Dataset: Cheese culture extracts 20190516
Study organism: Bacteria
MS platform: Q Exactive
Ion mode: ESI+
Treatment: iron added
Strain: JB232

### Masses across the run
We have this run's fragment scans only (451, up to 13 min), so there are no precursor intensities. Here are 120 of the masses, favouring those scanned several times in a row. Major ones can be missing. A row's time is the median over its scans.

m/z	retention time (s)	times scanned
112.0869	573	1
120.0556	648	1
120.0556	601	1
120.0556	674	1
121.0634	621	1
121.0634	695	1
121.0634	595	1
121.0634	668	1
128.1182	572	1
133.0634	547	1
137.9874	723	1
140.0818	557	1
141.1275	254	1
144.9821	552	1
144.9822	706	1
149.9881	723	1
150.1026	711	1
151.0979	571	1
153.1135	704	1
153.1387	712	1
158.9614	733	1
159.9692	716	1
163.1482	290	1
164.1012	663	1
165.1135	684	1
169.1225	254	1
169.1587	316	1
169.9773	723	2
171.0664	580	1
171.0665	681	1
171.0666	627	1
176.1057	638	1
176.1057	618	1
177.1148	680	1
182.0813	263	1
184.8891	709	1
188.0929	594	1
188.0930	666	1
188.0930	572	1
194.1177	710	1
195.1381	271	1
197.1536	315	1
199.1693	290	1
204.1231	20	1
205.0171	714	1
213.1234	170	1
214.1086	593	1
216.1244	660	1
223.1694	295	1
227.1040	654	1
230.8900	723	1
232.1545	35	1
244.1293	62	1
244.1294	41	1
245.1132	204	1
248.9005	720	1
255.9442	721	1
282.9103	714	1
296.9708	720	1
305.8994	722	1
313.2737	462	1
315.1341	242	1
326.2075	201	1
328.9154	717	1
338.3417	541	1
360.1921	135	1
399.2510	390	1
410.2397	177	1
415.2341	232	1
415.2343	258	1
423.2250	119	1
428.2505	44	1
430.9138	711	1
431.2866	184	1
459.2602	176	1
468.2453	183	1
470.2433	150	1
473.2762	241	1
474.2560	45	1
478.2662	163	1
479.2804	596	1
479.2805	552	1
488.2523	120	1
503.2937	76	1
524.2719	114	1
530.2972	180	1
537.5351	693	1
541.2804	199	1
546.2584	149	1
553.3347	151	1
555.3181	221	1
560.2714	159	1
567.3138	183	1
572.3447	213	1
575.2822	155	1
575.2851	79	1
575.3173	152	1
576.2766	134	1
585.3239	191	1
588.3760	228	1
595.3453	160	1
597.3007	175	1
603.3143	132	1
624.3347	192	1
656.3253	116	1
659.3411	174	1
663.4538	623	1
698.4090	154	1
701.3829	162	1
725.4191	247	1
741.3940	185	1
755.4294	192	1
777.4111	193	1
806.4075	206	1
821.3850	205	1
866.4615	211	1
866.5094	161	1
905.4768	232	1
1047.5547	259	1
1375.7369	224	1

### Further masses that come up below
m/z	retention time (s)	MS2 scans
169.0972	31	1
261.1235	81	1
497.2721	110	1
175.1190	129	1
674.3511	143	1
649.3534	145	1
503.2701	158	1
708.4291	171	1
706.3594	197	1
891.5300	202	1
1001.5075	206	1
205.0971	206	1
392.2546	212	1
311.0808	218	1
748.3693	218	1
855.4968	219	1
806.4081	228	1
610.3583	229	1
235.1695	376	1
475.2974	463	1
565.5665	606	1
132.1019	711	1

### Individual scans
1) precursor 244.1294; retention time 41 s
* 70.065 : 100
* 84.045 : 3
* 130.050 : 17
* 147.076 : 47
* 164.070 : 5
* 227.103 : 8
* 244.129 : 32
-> Tentatively Pro-Gln, NC(=O)CCC(NC(=O)C1CCCN1)C(=O)O or a related isomer (C10H17N3O4, [M+H]+). Estimated probability 0.68. Likely class: Carboxylic acids and derivatives.
Annotated peaks:
70.065 = C4H8N+
130.050 = C5H8NO3+
147.076 = C5H11N2O3+
164.070 = C9H10NO2+
227.103 = C10H15N2O4+
244.129 = C10H18N3O4+ precursor

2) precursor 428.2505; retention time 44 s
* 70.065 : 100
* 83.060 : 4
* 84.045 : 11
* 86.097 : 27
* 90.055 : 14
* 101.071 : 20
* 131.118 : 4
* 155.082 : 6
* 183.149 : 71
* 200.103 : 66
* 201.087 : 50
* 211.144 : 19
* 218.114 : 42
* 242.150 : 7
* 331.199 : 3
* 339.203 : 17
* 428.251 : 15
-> Tentatively CCC(C)C(NC(=O)C1CCCN1)C(=O)NC(CCC(N)=O)C(=O)NC(C)C(=O)O or a related isomer (C19H33N5O6, [M+H]+). Estimated probability 0.53.
Annotated peaks:
70.065 = C4H8N+
83.060 = C4H7N2+
84.045 = C4H6NO+
86.097 = C5H12N+
90.055 = C3H8NO2+
101.071 = C4H9N2O+
155.082 = C7H11N2O2+
183.149 = C10H19N2O+
200.103 = C8H14N3O3+
201.087 = C8H13N2O4+
211.144 = C11H19N2O2+
218.114 = C8H16N3O4+
242.150 = C11H20N3O3+
339.203 = C16H27N4O4+
428.251 = C19H34N5O6+ precursor
Possible structures for C19H33N5O6 [M+H]+ (probability):
0.24 CCC(C)C(NC(=O)C1CCCN1)C(=O)NC(CCC(N)=O)C(=O)NC(C)C(=O)O
0.13 CC(C)CC(NC(=O)C1CCCN1)C(=O)NC(CCC(N)=O)C(=O)NC(C)C(=O)O
0.63 not listed

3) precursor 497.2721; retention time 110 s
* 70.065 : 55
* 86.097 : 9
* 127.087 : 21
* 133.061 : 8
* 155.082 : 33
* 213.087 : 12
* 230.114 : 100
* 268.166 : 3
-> Tentatively CCC(C)C(NC(=O)C1CCCN1C(=O)CN)C(=O)N1CCCC1C(=O)NC(CC(N)=O)C(=O)O or a related isomer (C22H36N6O7, [M+H]+). Estimated probability 0.52. Likely class: Polypeptides.
Annotated peaks:
70.065 = C4H8N+
86.097 = C5H12N+
127.087 = C6H11N2O+
133.061 = C4H9N2O3+
155.082 = C7H11N2O2+
213.087 = C9H13N2O4+
230.114 = C9H16N3O4+
Possible structures for C22H36N6O7 [M+H]+ (probability):
0.20 CCC(C)C(NC(=O)C1CCCN1C(=O)CN)C(=O)N1CCCC1C(=O)NC(CC(N)=O)C(=O)O
0.06 CC(C)CC(NC(=O)C1CCCN1C(=O)CN)C(=O)N1CCCC1C(=O)NC(CC(N)=O)C(=O)O (in silico)
0.74 not listed

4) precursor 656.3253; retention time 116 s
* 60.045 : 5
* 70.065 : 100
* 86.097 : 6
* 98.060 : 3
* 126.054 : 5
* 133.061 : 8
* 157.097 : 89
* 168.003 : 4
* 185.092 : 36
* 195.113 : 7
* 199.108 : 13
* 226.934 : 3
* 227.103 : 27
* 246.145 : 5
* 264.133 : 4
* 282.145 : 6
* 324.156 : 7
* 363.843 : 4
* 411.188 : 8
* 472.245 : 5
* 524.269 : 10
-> Tentatively CCC(C)C(NC(=O)C(CCC(=O)O)NC(=O)C1CCCN1C(=O)C1CCCN1C(=O)C(N)CO)C(=O)NC(CC(N)=O)C(=O)O or a related isomer (C28H45N7O11, [M+H]+). Estimated probability 0.52. Likely class: Polypeptides.
Annotated peaks:
60.045 = C2H6NO+
70.065 = C4H8N+
86.097 = C5H12N+
126.054 = C6H8NO2+
133.061 = C4H9N2O3+
157.097 = C7H13N2O2+
185.092 = C8H13N2O3+
195.113 = C10H15N2O2+
199.108 = C9H15N2O3+
227.103 = C10H15N2O4+
282.145 = C13H20N3O4+
472.245 = C25H34N3O6+
Possible structures for C28H45N7O11 [M+H]+ (probability):
0.18 CCC(C)C(NC(=O)C(CCC(=O)O)NC(=O)C1CCCN1C(=O)C1CCCN1C(=O)C(N)CO)C(=O)NC(CC(N)=O)C(=O)O
0.03 CC(C)CC(NC(=O)C(CCC(=O)O)NC(=O)C1CCCN1C(=O)C1CCCN1C(=O)C(N)CO)C(=O)NC(CC(N)=O)C(=O)O (in silico)
0.79 not listed

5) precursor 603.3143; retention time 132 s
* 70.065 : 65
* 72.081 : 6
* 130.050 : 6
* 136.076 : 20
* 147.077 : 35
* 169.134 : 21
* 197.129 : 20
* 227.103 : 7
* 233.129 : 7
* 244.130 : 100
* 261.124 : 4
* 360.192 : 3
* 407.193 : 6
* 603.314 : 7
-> [M+H]+ of C29H42N6O8; probably CC(C)C(N)C(=O)N1CCCC1C(=O)NC(Cc1ccc(O)cc1)C(=O)N1CCCC1C(=O)NC(CCC(N)=O)C(=O)O or a near isomer. Estimated probability 0.79. Likely class: Polypeptides.
Annotated peaks:
70.065 = C4H8N+
72.081 = C4H10N+
130.050 = C5H8NO3+
136.076 = C8H10NO+
147.077 = C5H11N2O3+
169.134 = C9H17N2O+
197.129 = C10H17N2O2+
227.103 = C10H15N2O4+
233.129 = C13H17N2O2+
244.130 = C10H18N3O4+
261.124 = C14H17N2O3+
407.193 = C19H27N4O6+
603.314 = C29H43N6O8+ precursor

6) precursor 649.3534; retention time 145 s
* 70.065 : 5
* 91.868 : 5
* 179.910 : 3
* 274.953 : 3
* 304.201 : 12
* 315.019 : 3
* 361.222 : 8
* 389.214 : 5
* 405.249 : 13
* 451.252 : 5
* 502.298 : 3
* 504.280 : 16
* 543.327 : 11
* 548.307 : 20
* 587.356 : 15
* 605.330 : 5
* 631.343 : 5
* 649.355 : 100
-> Tentatively CCC(C)C(NC(=O)C1CCCN1C(=O)C(N)C(C)C)C(=O)NC(C(=O)N1CCCC1C(=O)NC(C(=O)O)C(C)O)C(C)O or a related isomer (C29H50N6O9, [M+Na]+). Estimated probability 0.52.
Annotated peaks:
70.065 = C4H8N+
315.019 = C7H8N4NaO9+
504.280 = C23H39N5NaO6+
631.343 = C29H48N6NaO8+
649.355 = C29H50N6NaO9+ precursor
Possible structures for C29H50N6O9 [M+Na]+ (probability):
0.18 CCC(C)C(NC(=O)C1CCCN1C(=O)C(N)C(C)C)C(=O)NC(C(=O)N1CCCC1C(=O)NC(C(=O)O)C(C)O)C(C)O
0.82 not listed

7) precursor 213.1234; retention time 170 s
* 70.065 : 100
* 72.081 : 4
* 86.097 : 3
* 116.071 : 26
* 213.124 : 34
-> Tentatively Pro-Pro, O=C(O)C1CCCN1C(=O)C1CCCN1 or a related isomer (C10H16N2O3, [M+H]+). Estimated probability 0.60. Likely class: Carboxylic acids and derivatives.
Annotated peaks:
70.065 = C4H8N+
116.071 = C5H10NO2+
213.124 = C10H17N2O3+ precursor

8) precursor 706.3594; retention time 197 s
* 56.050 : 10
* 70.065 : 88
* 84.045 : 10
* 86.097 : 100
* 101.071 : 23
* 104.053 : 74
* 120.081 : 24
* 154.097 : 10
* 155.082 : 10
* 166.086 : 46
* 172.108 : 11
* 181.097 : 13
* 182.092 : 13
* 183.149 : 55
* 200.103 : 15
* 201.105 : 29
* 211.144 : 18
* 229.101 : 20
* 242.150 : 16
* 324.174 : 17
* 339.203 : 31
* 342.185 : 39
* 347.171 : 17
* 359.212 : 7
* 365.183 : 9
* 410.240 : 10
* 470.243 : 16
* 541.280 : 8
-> [M+H]+ of C33H51N7O8S; probably CCC(C)C(NC(=O)C1CCCN1C(=O)C(N)CCSC)C(=O)NC(CCC(N)=O)C(=O)NC(C)C(=O)NC(Cc1ccccc1)C(=O)O or a near isomer. Estimated probability 0.73.
Annotated peaks:
56.050 = C3H6N+
70.065 = C4H8N+
84.045 = C4H6NO+
86.097 = C5H12N+
101.071 = C4H9N2O+
104.053 = C4H10NS+
120.081 = C8H10N+
154.097 = C7H12N3O+
155.082 = C7H11N2O2+
172.108 = C7H14N3O2+
181.097 = C9H13N2O2+
182.092 = C8H12N3O2+
183.149 = C10H19N2O+
200.103 = C8H14N3O3+
201.105 = C9H17N2OS+
211.144 = C11H19N2O2+
242.150 = C11H20N3O3+
339.203 = C16H27N4O4+
365.183 = C17H25N4O5+
410.240 = C19H32N5O5+
470.243 = C21H36N5O5S+

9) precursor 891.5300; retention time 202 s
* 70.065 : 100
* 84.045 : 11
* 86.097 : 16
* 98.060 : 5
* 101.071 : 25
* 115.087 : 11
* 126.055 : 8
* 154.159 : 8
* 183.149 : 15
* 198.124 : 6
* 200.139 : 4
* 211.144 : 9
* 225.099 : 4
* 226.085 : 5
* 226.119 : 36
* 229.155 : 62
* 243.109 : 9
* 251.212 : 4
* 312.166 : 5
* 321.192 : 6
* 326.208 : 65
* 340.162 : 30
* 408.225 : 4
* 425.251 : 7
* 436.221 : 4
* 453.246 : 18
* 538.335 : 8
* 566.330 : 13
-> Tentatively CCC(C)C(NC(=O)C(CC(N)=O)NC(=O)C(CCC(N)=O)NC(=O)C1CCCN1C(=O)C(N)CC(C)C)C(=O)N1CCCC1C(=O)N1CCCC1C(=O)NC(CC(C)C)C(=O)O or a related isomer (C42H70N10O11, [M+H]+). Estimated probability 0.52.
Annotated peaks:
70.065 = C4H8N+
84.045 = C4H6NO+
86.097 = C5H12N+
98.060 = C5H8NO+
101.071 = C4H9N2O+
115.087 = C5H11N2O+
126.055 = C6H8NO2+
154.159 = C10H20N+
183.149 = C10H19N2O+
198.124 = C9H16N3O2+
200.139 = C9H18N3O2+
211.144 = C11H19N2O2+
225.099 = C9H13N4O3+
226.119 = C10H16N3O3+
229.155 = C11H21N2O3+
243.109 = C9H15N4O4+
321.192 = C16H25N4O3+
326.208 = C16H28N3O4+
340.162 = C14H22N5O5+
Possible structures for C42H70N10O11 [M+H]+ (probability):
0.35 CCC(C)C(NC(=O)C(CC(N)=O)NC(=O)C(CCC(N)=O)NC(=O)C1CCCN1C(=O)C(N)CC(C)C)C(=O)N1CCCC1C(=O)N1CCCC1C(=O)NC(CC(C)C)C(=O)O
0.65 not listed

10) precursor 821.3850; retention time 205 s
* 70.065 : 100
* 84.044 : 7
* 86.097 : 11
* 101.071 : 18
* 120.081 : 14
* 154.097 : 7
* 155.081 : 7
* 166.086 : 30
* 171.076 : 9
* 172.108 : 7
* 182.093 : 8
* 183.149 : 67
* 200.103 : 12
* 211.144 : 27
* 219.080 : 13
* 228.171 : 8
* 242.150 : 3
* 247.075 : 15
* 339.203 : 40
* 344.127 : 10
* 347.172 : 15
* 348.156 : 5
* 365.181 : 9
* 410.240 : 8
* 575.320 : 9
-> Tentatively CCC(C)C(NC(=O)C1CCCN1C(=O)C(CCSC)NC(=O)C(N)CC(=O)O)C(=O)NC(CCC(N)=O)C(=O)NC(C)C(=O)NC(Cc1ccccc1)C(=O)O or a related isomer (C37H56N8O11S, [M+H]+). Estimated probability 0.51. Likely class: Carboxylic acids and derivatives.
Annotated peaks:
70.065 = C4H8N+
84.044 = C4H6NO+
86.097 = C5H12N+
101.071 = C4H9N2O+
120.081 = C8H10N+
154.097 = C7H12N3O+
155.081 = C7H11N2O2+
171.076 = C7H11N2O3+
172.108 = C7H14N3O2+
182.093 = C8H12N3O2+
183.149 = C10H19N2O+
200.103 = C8H14N3O3+
228.171 = C11H22N3O2+
339.203 = C16H27N4O4+
410.240 = C19H32N5O5+
Possible structures for C37H56N8O11S [M+H]+ (probability):
0.20 CCC(C)C(NC(=O)C1CCCN1C(=O)C(CCSC)NC(=O)C(N)CC(=O)O)C(=O)NC(CCC(N)=O)C(=O)NC(C)C(=O)NC(Cc1ccccc1)C(=O)O
0.80 not listed

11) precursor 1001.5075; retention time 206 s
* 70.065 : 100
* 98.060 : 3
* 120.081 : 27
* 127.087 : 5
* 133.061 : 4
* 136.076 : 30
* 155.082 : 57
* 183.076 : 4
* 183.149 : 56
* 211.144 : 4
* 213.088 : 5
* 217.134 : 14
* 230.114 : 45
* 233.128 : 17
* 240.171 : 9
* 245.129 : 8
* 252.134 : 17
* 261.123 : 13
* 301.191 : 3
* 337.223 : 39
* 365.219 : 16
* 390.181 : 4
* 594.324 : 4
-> Tentatively CCC(C)C(NC(=O)C1CCCN1C(=O)CNC(=O)C1CCCN1C(=O)C(Cc1ccccc1)NC(=O)C1CCCN1C(=O)C(N)Cc1ccc(O)cc1)C(=O)N1CCCC1C(=O)NC(CC(N)=O)C(=O)O or a related isomer (C50H68N10O12, [M+H]+). Estimated probability 0.51.
Annotated peaks:
70.065 = C4H8N+
120.081 = C8H10N+
127.087 = C6H11N2O+
136.076 = C8H10NO+
155.082 = C7H11N2O2+
183.149 = C10H19N2O+
211.144 = C11H19N2O2+
217.134 = C13H17N2O+
230.114 = C9H16N3O4+
233.128 = C13H17N2O2+
240.171 = C12H22N3O2+
245.129 = C14H17N2O2+
252.134 = C12H18N3O3+
261.123 = C14H17N2O3+
337.223 = C17H29N4O3+
365.219 = C18H29N4O4+
Possible structures for C50H68N10O12 [M+H]+ (probability):
0.41 CCC(C)C(NC(=O)C1CCCN1C(=O)CNC(=O)C1CCCN1C(=O)C(Cc1ccccc1)NC(=O)C1CCCN1C(=O)C(N)Cc1ccc(O)cc1)C(=O)N1CCCC1C(=O)NC(CC(N)=O)C(=O)O
0.59 not listed

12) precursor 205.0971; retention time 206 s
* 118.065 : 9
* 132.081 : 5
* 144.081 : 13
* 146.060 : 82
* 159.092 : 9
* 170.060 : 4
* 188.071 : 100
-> Putatively Tryptophan (C11H12N2O2, [M+H]+): NC(Cc1c[nH]c2ccccc12)C(=O)O The spectrum does not separate it from O=C(O)CNCc1c[nH]c2ccccc12. Class: Organoheterocyclic compounds > Indoles and derivatives.
Annotated peaks:
118.065 = C8H8N+
132.081 = C9H10N+
144.081 = C10H10N+
146.060 = C9H8NO+
159.092 = C10H11N2+
170.060 = C11H8NO+
188.071 = C11H10NO2+

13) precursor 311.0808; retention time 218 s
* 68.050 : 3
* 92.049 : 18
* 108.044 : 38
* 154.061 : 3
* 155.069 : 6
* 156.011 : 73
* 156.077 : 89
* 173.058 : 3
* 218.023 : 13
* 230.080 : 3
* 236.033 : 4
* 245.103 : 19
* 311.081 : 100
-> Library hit: Sulfadimethoxine; C12H14N4O4S; [M+H]+; n1c(NS(=O)(=O)c2ccc(N)cc2)cc(OC)nc1OC. The isomer Sulfadoxine (COc1ncnc(NS(=O)(=O)c2ccc(N)cc2)c1OC) fits about as well.
Annotated peaks:
92.049 = C6H6N+
108.044 = C6H6NO+
154.061 = C6H8N3O2+
156.011 = C6H6NO2S+
156.077 = C6H10N3O2+
218.023 = C6H8N3O4S+
245.103 = C12H13N4O2+
311.081 = C12H15N4O4S+ precursor

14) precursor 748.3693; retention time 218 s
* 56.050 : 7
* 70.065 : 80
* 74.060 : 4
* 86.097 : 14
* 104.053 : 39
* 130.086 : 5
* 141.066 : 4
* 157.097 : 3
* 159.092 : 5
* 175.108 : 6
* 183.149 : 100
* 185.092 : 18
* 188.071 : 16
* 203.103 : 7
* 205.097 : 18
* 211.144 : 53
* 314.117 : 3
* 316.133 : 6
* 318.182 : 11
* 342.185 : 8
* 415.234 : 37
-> Tentatively CSCCC(NC(=O)C(NC(=O)C(N)C(C)O)C(C)O)C(=O)N1CCCC1C(=O)NC(CC(C)C)C(=O)NC(Cc1c[nH]c2ccccc12)C(=O)O or a related isomer (C35H53N7O9S, [M+H]+). Estimated probability 0.51. Likely class: Carboxylic acids and derivatives.
Annotated peaks:
56.050 = C3H6N+
70.065 = C4H8N+
74.060 = C3H8NO+
86.097 = C5H12N+
104.053 = C4H10NS+
130.086 = C6H12NO2+
159.092 = C10H11N2+
175.108 = C7H15N2O3+
183.149 = C10H19N2O+
185.092 = C8H13N2O3+
203.103 = C8H15N2O4+
205.097 = C11H13N2O2+
211.144 = C11H19N2O2+
318.182 = C17H24N3O3+
Possible structures for C35H53N7O9S [M+H]+ (probability):
0.33 CSCCC(NC(=O)C(NC(=O)C(N)C(C)O)C(C)O)C(=O)N1CCCC1C(=O)NC(CC(C)C)C(=O)NC(Cc1c[nH]c2ccccc12)C(=O)O
0.67 not listed

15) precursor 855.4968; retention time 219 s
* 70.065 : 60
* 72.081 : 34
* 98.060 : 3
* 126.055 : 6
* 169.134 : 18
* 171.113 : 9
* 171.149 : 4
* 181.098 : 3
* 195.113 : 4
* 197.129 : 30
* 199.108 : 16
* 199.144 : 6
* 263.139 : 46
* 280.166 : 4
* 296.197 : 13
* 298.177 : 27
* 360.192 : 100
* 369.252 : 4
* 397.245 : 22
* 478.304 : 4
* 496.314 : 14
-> Tentatively CC(C)C(NC(=O)C(NC(=O)C1CCCN1C(=O)C(N)C(C)O)C(C)C)C(=O)NC(C(=O)N1CCCC1C(=O)N1CCCC1C(=O)NC(Cc1ccccc1)C(=O)O)C(C)C or a related isomer (C43H66N8O10, [M+H]+). Estimated probability 0.51. Likely class: Polypeptides.
Annotated peaks:
70.065 = C4H8N+
72.081 = C4H10N+
126.055 = C6H8NO2+
169.134 = C9H17N2O+
171.113 = C8H15N2O2+
195.113 = C10H15N2O2+
197.129 = C10H17N2O2+
199.108 = C9H15N2O3+
199.144 = C10H19N2O2+
263.139 = C14H19N2O3+
280.166 = C14H22N3O3+
296.197 = C15H26N3O3+
360.192 = C19H26N3O4+
496.314 = C24H42N5O6+

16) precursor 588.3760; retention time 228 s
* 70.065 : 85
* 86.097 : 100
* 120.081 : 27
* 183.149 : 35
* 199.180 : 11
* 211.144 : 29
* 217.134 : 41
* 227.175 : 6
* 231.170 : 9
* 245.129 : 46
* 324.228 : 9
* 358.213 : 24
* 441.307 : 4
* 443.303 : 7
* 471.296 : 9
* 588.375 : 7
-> Tentatively CCC(C)C(NC(=O)C1CCCN1C(=O)C(N)Cc1ccccc1)C(=O)NC(CC(C)C)C(=O)NC(C(=O)O)C(C)C or a related isomer (C31H49N5O6, [M+H]+). Estimated probability 0.53. Likely class: Polypeptides.
Annotated peaks:
70.065 = C4H8N+
86.097 = C5H12N+
120.081 = C8H10N+
183.149 = C10H19N2O+
199.180 = C11H23N2O+
211.144 = C11H19N2O2+
217.134 = C13H17N2O+
227.175 = C12H23N2O2+
231.170 = C11H23N2O3+
245.129 = C14H17N2O2+
324.228 = C17H30N3O3+
358.213 = C20H28N3O3+
443.303 = C25H39N4O3+
471.296 = C26H39N4O4+
588.375 = C31H50N5O6+ precursor

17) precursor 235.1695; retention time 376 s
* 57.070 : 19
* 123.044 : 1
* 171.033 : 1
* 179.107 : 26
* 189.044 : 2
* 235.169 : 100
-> [M+H]+ of C15H22O2, probably 3,5-Ditert-butyl-4-hydroxybenzaldehyde, CC(C)(C)c1cc(C=O)cc(C(C)(C)C)c1O. Estimated probability 0.88.
Annotated peaks:
57.070 = C4H9+ (piece *C(C)(C)C)
179.107 = C11H15O2+ (piece *c1cc(C=O)cc(C(C)(C)C)c1O)
235.169 = C15H23O2+ precursor
Possible structures for C15H22O2 [M+H]+ (probability):
0.88 3,5-Ditert-butyl-4-hydroxybenzaldehyde, CC(C)(C)c1cc(C=O)cc(C(C)(C)C)c1O
0.06 3,5-Di-tert-butylsalicylaldehyde, CC(C)(C)c1cc(C=O)c(O)c(C(C)(C)C)c1
0.06 not listed

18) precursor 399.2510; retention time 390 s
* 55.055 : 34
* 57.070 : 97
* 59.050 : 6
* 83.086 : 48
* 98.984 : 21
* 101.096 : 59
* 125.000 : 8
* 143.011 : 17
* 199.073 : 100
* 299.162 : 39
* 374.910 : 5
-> [M+H]+ of C18H39O7P, probably Tri(butoxyethyl)phosphate, CCCCOCCOP(=O)(OCCOCCCC)OCCOCCCC. Estimated probability 0.73. Likely class: Organic phosphoric acids and derivatives.
Annotated peaks:
55.055 = C4H7+
57.070 = C4H9+ (piece *CCCC)
59.050 = C3H7O+
83.086 = C6H11+
98.984 = H4O4P+
101.096 = C6H13O+ (piece *CCOCCCC)
125.000 = C2H6O4P+
143.011 = C2H8O5P+
199.073 = C6H16O5P+
299.162 = C12H28O6P+ (piece *OP(=O)(OCCOCCCC)OCCOCCCC)
Possible structures for C18H39O7P [M+H]+ (probability):
0.73 Tri(butoxyethyl)phosphate, CCCCOCCOP(=O)(OCCOCCCC)OCCOCCCC
0.27 not listed

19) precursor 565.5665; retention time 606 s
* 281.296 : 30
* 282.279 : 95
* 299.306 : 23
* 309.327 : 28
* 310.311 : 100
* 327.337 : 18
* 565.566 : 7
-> [M+H]+ of C36H72N2O2; probably N-[2-(hexadecanoylamino)ethyl]octadecanamide, CCCCCCCCCCCCCCCCCC(=O)NCCNC(=O)CCCCCCCCCCCCCCC or a near isomer. Estimated probability 0.73. Likely class: Fatty Acyls.
Annotated peaks:
281.296 = C18H37N2+
282.279 = C18H36NO+
299.306 = C18H39N2O+
309.327 = C20H41N2+
310.311 = C20H40NO+
327.337 = C20H43N2O+
565.566 = C36H73N2O2+ precursor

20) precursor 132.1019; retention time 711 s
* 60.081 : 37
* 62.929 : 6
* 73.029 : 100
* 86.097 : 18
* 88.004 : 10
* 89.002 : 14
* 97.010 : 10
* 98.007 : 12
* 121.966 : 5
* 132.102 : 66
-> [M]+ of C6H14NO2; best candidate, uncertain: 2-formyloxyethyl(trimethyl)azanium, C[N+](C)(C)CCOC=O. Estimated probability 0.52.
Annotated peaks:
60.081 = C3H10N+
73.029 = C3H5O2+
86.097 = C5H12N+
132.102 = C6H14NO2+ precursor
Possible structures for C6H14NO2 [M]+ (probability):
0.52 2-formyloxyethyl(trimethyl)azanium, C[N+](C)(C)CCOC=O
0.48 not listed

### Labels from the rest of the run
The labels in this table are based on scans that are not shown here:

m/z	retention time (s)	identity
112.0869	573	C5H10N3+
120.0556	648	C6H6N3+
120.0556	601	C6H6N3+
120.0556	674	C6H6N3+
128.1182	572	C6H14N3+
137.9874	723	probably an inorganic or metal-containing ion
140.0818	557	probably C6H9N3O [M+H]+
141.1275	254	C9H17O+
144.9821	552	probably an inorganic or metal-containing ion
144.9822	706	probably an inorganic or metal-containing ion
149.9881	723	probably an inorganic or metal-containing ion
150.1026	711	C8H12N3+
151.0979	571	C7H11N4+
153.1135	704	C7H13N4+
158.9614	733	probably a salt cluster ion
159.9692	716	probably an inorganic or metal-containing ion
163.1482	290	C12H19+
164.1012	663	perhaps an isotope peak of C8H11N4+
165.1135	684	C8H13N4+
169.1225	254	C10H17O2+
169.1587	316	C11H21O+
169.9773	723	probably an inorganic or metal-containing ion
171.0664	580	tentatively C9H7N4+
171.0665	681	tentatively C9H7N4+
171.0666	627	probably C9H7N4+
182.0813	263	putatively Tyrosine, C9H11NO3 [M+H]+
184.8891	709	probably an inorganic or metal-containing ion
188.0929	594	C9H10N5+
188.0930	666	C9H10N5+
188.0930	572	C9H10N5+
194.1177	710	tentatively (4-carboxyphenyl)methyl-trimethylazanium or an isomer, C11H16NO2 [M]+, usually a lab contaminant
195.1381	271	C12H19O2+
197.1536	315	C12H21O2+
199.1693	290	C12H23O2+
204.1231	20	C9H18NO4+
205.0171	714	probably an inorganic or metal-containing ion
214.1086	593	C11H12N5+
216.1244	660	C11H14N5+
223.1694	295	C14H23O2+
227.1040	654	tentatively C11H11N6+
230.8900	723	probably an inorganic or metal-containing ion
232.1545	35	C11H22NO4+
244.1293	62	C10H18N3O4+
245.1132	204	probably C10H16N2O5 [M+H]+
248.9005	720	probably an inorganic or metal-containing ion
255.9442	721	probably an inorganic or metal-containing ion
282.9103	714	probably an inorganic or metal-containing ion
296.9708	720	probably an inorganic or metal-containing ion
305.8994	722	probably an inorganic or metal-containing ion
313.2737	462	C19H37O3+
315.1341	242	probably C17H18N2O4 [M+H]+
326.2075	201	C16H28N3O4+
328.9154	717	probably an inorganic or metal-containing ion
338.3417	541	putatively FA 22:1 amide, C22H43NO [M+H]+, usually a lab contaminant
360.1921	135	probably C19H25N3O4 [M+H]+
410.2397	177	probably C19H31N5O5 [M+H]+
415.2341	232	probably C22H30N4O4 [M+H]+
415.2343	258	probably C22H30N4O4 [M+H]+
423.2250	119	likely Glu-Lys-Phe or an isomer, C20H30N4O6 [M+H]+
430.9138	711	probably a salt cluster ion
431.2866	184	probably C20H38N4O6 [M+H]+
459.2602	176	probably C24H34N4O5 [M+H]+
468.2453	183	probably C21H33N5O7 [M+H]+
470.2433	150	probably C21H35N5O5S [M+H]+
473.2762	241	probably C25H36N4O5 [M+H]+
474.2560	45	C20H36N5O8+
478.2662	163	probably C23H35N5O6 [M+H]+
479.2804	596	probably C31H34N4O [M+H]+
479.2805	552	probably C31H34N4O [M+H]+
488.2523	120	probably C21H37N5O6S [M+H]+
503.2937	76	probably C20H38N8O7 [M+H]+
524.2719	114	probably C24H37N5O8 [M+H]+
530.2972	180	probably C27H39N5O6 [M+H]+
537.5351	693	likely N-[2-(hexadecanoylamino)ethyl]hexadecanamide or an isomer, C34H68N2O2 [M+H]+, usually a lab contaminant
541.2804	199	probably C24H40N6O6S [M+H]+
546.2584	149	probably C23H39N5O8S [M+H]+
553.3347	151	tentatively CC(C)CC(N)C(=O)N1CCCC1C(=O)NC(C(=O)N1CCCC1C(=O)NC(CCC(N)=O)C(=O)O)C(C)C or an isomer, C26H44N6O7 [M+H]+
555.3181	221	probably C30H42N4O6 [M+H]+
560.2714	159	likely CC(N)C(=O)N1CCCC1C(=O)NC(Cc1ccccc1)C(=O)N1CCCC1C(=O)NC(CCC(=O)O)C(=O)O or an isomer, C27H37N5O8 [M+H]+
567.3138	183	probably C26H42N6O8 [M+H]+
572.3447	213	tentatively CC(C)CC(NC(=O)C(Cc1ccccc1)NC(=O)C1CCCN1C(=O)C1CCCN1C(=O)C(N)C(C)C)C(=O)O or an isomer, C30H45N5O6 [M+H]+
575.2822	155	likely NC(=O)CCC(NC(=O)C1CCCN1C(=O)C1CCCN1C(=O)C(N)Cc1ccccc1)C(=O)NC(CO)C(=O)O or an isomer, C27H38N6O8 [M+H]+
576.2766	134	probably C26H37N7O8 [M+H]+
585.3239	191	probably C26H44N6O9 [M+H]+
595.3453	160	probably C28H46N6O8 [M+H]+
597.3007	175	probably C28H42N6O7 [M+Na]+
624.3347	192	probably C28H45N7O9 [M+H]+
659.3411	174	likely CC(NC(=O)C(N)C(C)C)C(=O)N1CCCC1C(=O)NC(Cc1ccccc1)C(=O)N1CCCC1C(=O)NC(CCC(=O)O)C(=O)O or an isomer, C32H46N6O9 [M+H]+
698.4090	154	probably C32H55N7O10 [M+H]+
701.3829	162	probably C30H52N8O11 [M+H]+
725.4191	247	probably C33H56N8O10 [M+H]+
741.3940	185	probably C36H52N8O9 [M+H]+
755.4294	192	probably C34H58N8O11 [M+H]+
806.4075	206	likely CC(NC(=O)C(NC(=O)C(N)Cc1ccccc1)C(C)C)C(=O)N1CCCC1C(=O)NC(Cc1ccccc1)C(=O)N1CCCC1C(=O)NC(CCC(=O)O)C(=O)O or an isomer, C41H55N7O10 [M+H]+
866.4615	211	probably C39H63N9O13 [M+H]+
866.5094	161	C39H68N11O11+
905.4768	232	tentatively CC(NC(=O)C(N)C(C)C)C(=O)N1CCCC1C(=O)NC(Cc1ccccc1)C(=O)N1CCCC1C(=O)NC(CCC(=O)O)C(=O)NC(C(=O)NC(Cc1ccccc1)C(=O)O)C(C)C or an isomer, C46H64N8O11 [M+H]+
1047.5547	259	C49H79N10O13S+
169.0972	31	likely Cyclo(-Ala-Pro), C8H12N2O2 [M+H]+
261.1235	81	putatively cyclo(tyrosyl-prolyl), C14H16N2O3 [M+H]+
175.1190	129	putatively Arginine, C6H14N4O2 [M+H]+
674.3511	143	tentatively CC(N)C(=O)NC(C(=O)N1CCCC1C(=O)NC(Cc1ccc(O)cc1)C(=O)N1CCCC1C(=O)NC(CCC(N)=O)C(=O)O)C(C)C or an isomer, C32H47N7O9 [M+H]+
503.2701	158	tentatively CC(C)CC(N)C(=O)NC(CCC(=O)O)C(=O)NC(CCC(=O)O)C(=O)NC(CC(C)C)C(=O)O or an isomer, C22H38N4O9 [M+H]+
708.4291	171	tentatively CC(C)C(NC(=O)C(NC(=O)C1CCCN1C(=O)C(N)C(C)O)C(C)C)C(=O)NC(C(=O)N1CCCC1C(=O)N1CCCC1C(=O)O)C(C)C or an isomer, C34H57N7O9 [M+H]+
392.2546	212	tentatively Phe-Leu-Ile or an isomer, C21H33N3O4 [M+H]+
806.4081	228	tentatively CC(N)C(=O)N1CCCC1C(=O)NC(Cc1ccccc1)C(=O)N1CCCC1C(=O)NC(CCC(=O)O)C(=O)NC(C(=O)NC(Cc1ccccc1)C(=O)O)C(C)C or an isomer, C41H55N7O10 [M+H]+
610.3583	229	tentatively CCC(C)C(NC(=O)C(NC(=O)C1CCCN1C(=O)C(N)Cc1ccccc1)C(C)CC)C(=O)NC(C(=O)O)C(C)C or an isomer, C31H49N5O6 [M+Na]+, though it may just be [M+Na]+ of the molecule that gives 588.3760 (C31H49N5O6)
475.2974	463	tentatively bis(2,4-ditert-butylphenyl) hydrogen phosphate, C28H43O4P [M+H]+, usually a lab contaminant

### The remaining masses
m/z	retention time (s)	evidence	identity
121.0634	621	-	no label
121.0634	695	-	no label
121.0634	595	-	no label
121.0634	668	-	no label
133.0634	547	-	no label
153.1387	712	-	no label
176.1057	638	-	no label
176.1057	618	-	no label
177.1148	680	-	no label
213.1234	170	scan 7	tentatively Pro-Pro or an isomer, C10H16N2O3 [M+H]+
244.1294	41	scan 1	tentatively Pro-Gln or an isomer, C10H17N3O4 [M+H]+
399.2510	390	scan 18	likely Tri(butoxyethyl)phosphate, C18H39O7P [M+H]+, usually a lab contaminant
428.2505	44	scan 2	tentatively CCC(C)C(NC(=O)C1CCCN1)C(=O)NC(CCC(N)=O)C(=O)NC(C)C(=O)O or an isomer, C19H33N5O6 [M+H]+
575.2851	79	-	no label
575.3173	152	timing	probably [M+Na]+ of the molecule that gives 553.3347 (C26H44N6O7)
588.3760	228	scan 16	tentatively CCC(C)C(NC(=O)C1CCCN1C(=O)C(N)Cc1ccccc1)C(=O)NC(CC(C)C)C(=O)NC(C(=O)O)C(C)C or an isomer, C31H49N5O6 [M+H]+
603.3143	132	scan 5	likely CC(C)C(N)C(=O)N1CCCC1C(=O)NC(Cc1ccc(O)cc1)C(=O)N1CCCC1C(=O)NC(CCC(N)=O)C(=O)O or an isomer, C29H42N6O8 [M+H]+
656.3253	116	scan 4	tentatively CCC(C)C(NC(=O)C(CCC(=O)O)NC(=O)C1CCCN1C(=O)C1CCCN1C(=O)C(N)CO)C(=O)NC(CC(N)=O)C(=O)O or an isomer, C28H45N7O11 [M+H]+
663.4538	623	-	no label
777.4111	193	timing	probably [M+Na]+ of the molecule that gives 755.4294 (C34H58N8O11)
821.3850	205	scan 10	tentatively CCC(C)C(NC(=O)C1CCCN1C(=O)C(CCSC)NC(=O)C(N)CC(=O)O)C(=O)NC(CCC(N)=O)C(=O)NC(C)C(=O)NC(Cc1ccccc1)C(=O)O or an isomer, C37H56N8O11S [M+H]+
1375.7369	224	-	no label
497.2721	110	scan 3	tentatively CCC(C)C(NC(=O)C1CCCN1C(=O)CN)C(=O)N1CCCC1C(=O)NC(CC(N)=O)C(=O)O or an isomer, C22H36N6O7 [M+H]+
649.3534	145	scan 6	tentatively CCC(C)C(NC(=O)C1CCCN1C(=O)C(N)C(C)C)C(=O)NC(C(=O)N1CCCC1C(=O)NC(C(=O)O)C(C)O)C(C)O or an isomer, C29H50N6O9 [M+Na]+
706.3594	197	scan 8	likely CCC(C)C(NC(=O)C1CCCN1C(=O)C(N)CCSC)C(=O)NC(CCC(N)=O)C(=O)NC(C)C(=O)NC(Cc1ccccc1)C(=O)O or an isomer, C33H51N7O8S [M+H]+
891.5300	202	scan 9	tentatively CCC(C)C(NC(=O)C(CC(N)=O)NC(=O)C(CCC(N)=O)NC(=O)C1CCCN1C(=O)C(N)CC(C)C)C(=O)N1CCCC1C(=O)N1CCCC1C(=O)NC(CC(C)C)C(=O)O or an isomer, C42H70N10O11 [M+H]+
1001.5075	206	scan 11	tentatively CCC(C)C(NC(=O)C1CCCN1C(=O)CNC(=O)C1CCCN1C(=O)C(Cc1ccccc1)NC(=O)C1CCCN1C(=O)C(N)Cc1ccc(O)cc1)C(=O)N1CCCC1C(=O)NC(CC(N)=O)C(=O)O or an isomer, C50H68N10O12 [M+H]+
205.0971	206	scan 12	putatively Tryptophan or an isomer, C11H12N2O2 [M+H]+
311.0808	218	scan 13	putatively Sulfadimethoxine or an isomer, C12H14N4O4S [M+H]+, often an added standard
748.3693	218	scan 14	tentatively CSCCC(NC(=O)C(NC(=O)C(N)C(C)O)C(C)O)C(=O)N1CCCC1C(=O)NC(CC(C)C)C(=O)NC(Cc1c[nH]c2ccccc12)C(=O)O or an isomer, C35H53N7O9S [M+H]+
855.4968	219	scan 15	tentatively CC(C)C(NC(=O)C(NC(=O)C1CCCN1C(=O)C(N)C(C)O)C(C)C)C(=O)NC(C(=O)N1CCCC1C(=O)N1CCCC1C(=O)NC(Cc1ccccc1)C(=O)O)C(C)C or an isomer, C43H66N8O10 [M+H]+
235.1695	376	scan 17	likely 3,5-Ditert-butyl-4-hydroxybenzaldehyde, C15H22O2 [M+H]+, usually a lab contaminant
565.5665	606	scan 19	likely N-[2-(hexadecanoylamino)ethyl]octadecanamide or an isomer, C36H72N2O2 [M+H]+, usually a lab contaminant
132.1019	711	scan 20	tentatively 2-formyloxyethyl(trimethyl)azanium, C6H14NO2 [M]+

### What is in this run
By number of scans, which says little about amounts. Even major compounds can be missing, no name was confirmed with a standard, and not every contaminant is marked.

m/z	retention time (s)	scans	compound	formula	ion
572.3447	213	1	tentatively CC(C)CC(NC(=O)C(Cc1ccccc1)NC(=O)C1CCCN1C(=O)C1CCCN1C(=O)C(N)C(C)C)C(=O)O or an isomer	C30H45N5O6	[M+H]+
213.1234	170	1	tentatively Pro-Pro or an isomer	C10H16N2O3	[M+H]+
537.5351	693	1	likely N-[2-(hexadecanoylamino)ethyl]hexadecanamide or an isomer, usually a lab contaminant	C34H68N2O2	[M+H]+
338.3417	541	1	putatively FA 22:1 amide, usually a lab contaminant	C22H43NO	[M+H]+
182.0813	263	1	putatively Tyrosine	C9H11NO3	[M+H]+
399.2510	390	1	likely Tri(butoxyethyl)phosphate, usually a lab contaminant	C18H39O7P	[M+H]+
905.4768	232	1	tentatively CC(NC(=O)C(N)C(C)C)C(=O)N1CCCC1C(=O)NC(Cc1ccccc1)C(=O)N1CCCC1C(=O)NC(CCC(=O)O)C(=O)NC(C(=O)NC(Cc1ccccc1)C(=O)O)C(C)C or an isomer	C46H64N8O11	[M+H]+
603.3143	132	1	likely CC(C)C(N)C(=O)N1CCCC1C(=O)NC(Cc1ccc(O)cc1)C(=O)N1CCCC1C(=O)NC(CCC(N)=O)C(=O)O or an isomer	C29H42N6O8	[M+H]+
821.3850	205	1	tentatively CCC(C)C(NC(=O)C1CCCN1C(=O)C(CCSC)NC(=O)C(N)CC(=O)O)C(=O)NC(CCC(N)=O)C(=O)NC(C)C(=O)NC(Cc1ccccc1)C(=O)O or an isomer	C37H56N8O11S	[M+H]+
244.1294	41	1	tentatively Pro-Gln or an isomer	C10H17N3O4	[M+H]+
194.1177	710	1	tentatively (4-carboxyphenyl)methyl-trimethylazanium or an isomer, usually a lab contaminant	C11H16NO2	[M]+
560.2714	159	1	likely CC(N)C(=O)N1CCCC1C(=O)NC(Cc1ccccc1)C(=O)N1CCCC1C(=O)NC(CCC(=O)O)C(=O)O or an isomer	C27H37N5O8	[M+H]+
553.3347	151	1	tentatively CC(C)CC(N)C(=O)N1CCCC1C(=O)NC(C(=O)N1CCCC1C(=O)NC(CCC(N)=O)C(=O)O)C(C)C or an isomer	C26H44N6O7	[M+H]+
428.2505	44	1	tentatively CCC(C)C(NC(=O)C1CCCN1)C(=O)NC(CCC(N)=O)C(=O)NC(C)C(=O)O or an isomer	C19H33N5O6	[M+H]+
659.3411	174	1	likely CC(NC(=O)C(N)C(C)C)C(=O)N1CCCC1C(=O)NC(Cc1ccccc1)C(=O)N1CCCC1C(=O)NC(CCC(=O)O)C(=O)O or an isomer	C32H46N6O9	[M+H]+
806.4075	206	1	likely CC(NC(=O)C(NC(=O)C(N)Cc1ccccc1)C(C)C)C(=O)N1CCCC1C(=O)NC(Cc1ccccc1)C(=O)N1CCCC1C(=O)NC(CCC(=O)O)C(=O)O or an isomer	C41H55N7O10	[M+H]+
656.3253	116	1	tentatively CCC(C)C(NC(=O)C(CCC(=O)O)NC(=O)C1CCCN1C(=O)C1CCCN1C(=O)C(N)CO)C(=O)NC(CC(N)=O)C(=O)O or an isomer	C28H45N7O11	[M+H]+
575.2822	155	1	likely NC(=O)CCC(NC(=O)C1CCCN1C(=O)C1CCCN1C(=O)C(N)Cc1ccccc1)C(=O)NC(CO)C(=O)O or an isomer	C27H38N6O8	[M+H]+
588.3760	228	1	tentatively CCC(C)C(NC(=O)C1CCCN1C(=O)C(N)Cc1ccccc1)C(=O)NC(CC(C)C)C(=O)NC(C(=O)O)C(C)C or an isomer	C31H49N5O6	[M+H]+
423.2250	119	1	likely Glu-Lys-Phe or an isomer	C20H30N4O6	[M+H]+
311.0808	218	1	putatively Sulfadimethoxine or an isomer, often an added standard	C12H14N4O4S	[M+H]+
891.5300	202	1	tentatively CCC(C)C(NC(=O)C(CC(N)=O)NC(=O)C(CCC(N)=O)NC(=O)C1CCCN1C(=O)C(N)CC(C)C)C(=O)N1CCCC1C(=O)N1CCCC1C(=O)NC(CC(C)C)C(=O)O or an isomer	C42H70N10O11	[M+H]+
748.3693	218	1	tentatively CSCCC(NC(=O)C(NC(=O)C(N)C(C)O)C(C)O)C(=O)N1CCCC1C(=O)NC(CC(C)C)C(=O)NC(Cc1c[nH]c2ccccc12)C(=O)O or an isomer	C35H53N7O9S	[M+H]+
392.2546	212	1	tentatively Phe-Leu-Ile or an isomer	C21H33N3O4	[M+H]+
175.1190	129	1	putatively Arginine	C6H14N4O2	[M+H]+
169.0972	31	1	likely Cyclo(-Ala-Pro)	C8H12N2O2	[M+H]+
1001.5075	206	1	tentatively CCC(C)C(NC(=O)C1CCCN1C(=O)CNC(=O)C1CCCN1C(=O)C(Cc1ccccc1)NC(=O)C1CCCN1C(=O)C(N)Cc1ccc(O)cc1)C(=O)N1CCCC1C(=O)NC(CC(N)=O)C(=O)O or an isomer	C50H68N10O12	[M+H]+
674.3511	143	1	tentatively CC(N)C(=O)NC(C(=O)N1CCCC1C(=O)NC(Cc1ccc(O)cc1)C(=O)N1CCCC1C(=O)NC(CCC(N)=O)C(=O)O)C(C)C or an isomer	C32H47N7O9	[M+H]+
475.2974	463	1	tentatively bis(2,4-ditert-butylphenyl) hydrogen phosphate, usually a lab contaminant	C28H43O4P	[M+H]+
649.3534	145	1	tentatively CCC(C)C(NC(=O)C1CCCN1C(=O)C(N)C(C)C)C(=O)NC(C(=O)N1CCCC1C(=O)NC(C(=O)O)C(C)O)C(C)O or an isomer	C29H50N6O9	[M+Na]+
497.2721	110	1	tentatively CCC(C)C(NC(=O)C1CCCN1C(=O)CN)C(=O)N1CCCC1C(=O)NC(CC(N)=O)C(=O)O or an isomer	C22H36N6O7	[M+H]+
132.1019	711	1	tentatively 2-formyloxyethyl(trimethyl)azanium	C6H14NO2	[M]+
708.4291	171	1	tentatively CC(C)C(NC(=O)C(NC(=O)C1CCCN1C(=O)C(N)C(C)O)C(C)C)C(=O)NC(C(=O)N1CCCC1C(=O)N1CCCC1C(=O)O)C(C)C or an isomer	C34H57N7O9	[M+H]+
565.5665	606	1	likely N-[2-(hexadecanoylamino)ethyl]octadecanamide or an isomer, usually a lab contaminant	C36H72N2O2	[M+H]+
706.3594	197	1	likely CCC(C)C(NC(=O)C1CCCN1C(=O)C(N)CCSC)C(=O)NC(CCC(N)=O)C(=O)NC(C)C(=O)NC(Cc1ccccc1)C(=O)O or an isomer	C33H51N7O8S	[M+H]+
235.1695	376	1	likely 3,5-Ditert-butyl-4-hydroxybenzaldehyde, usually a lab contaminant	C15H22O2	[M+H]+
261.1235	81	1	putatively cyclo(tyrosyl-prolyl)	C14H16N2O3	[M+H]+
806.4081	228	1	tentatively CC(N)C(=O)N1CCCC1C(=O)NC(Cc1ccccc1)C(=O)N1CCCC1C(=O)NC(CCC(=O)O)C(=O)NC(C(=O)NC(Cc1ccccc1)C(=O)O)C(C)C or an isomer	C41H55N7O10	[M+H]+
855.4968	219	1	tentatively CC(C)C(NC(=O)C(NC(=O)C1CCCN1C(=O)C(N)C(C)O)C(C)C)C(=O)NC(C(=O)N1CCCC1C(=O)N1CCCC1C(=O)NC(Cc1ccccc1)C(=O)O)C(C)C or an isomer	C43H66N8O10	[M+H]+
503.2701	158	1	tentatively CC(C)CC(N)C(=O)NC(CCC(=O)O)C(=O)NC(CCC(=O)O)C(=O)NC(CC(C)C)C(=O)O or an isomer	C22H38N4O9	[M+H]+
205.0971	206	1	putatively Tryptophan or an isomer	C11H12N2O2	[M+H]+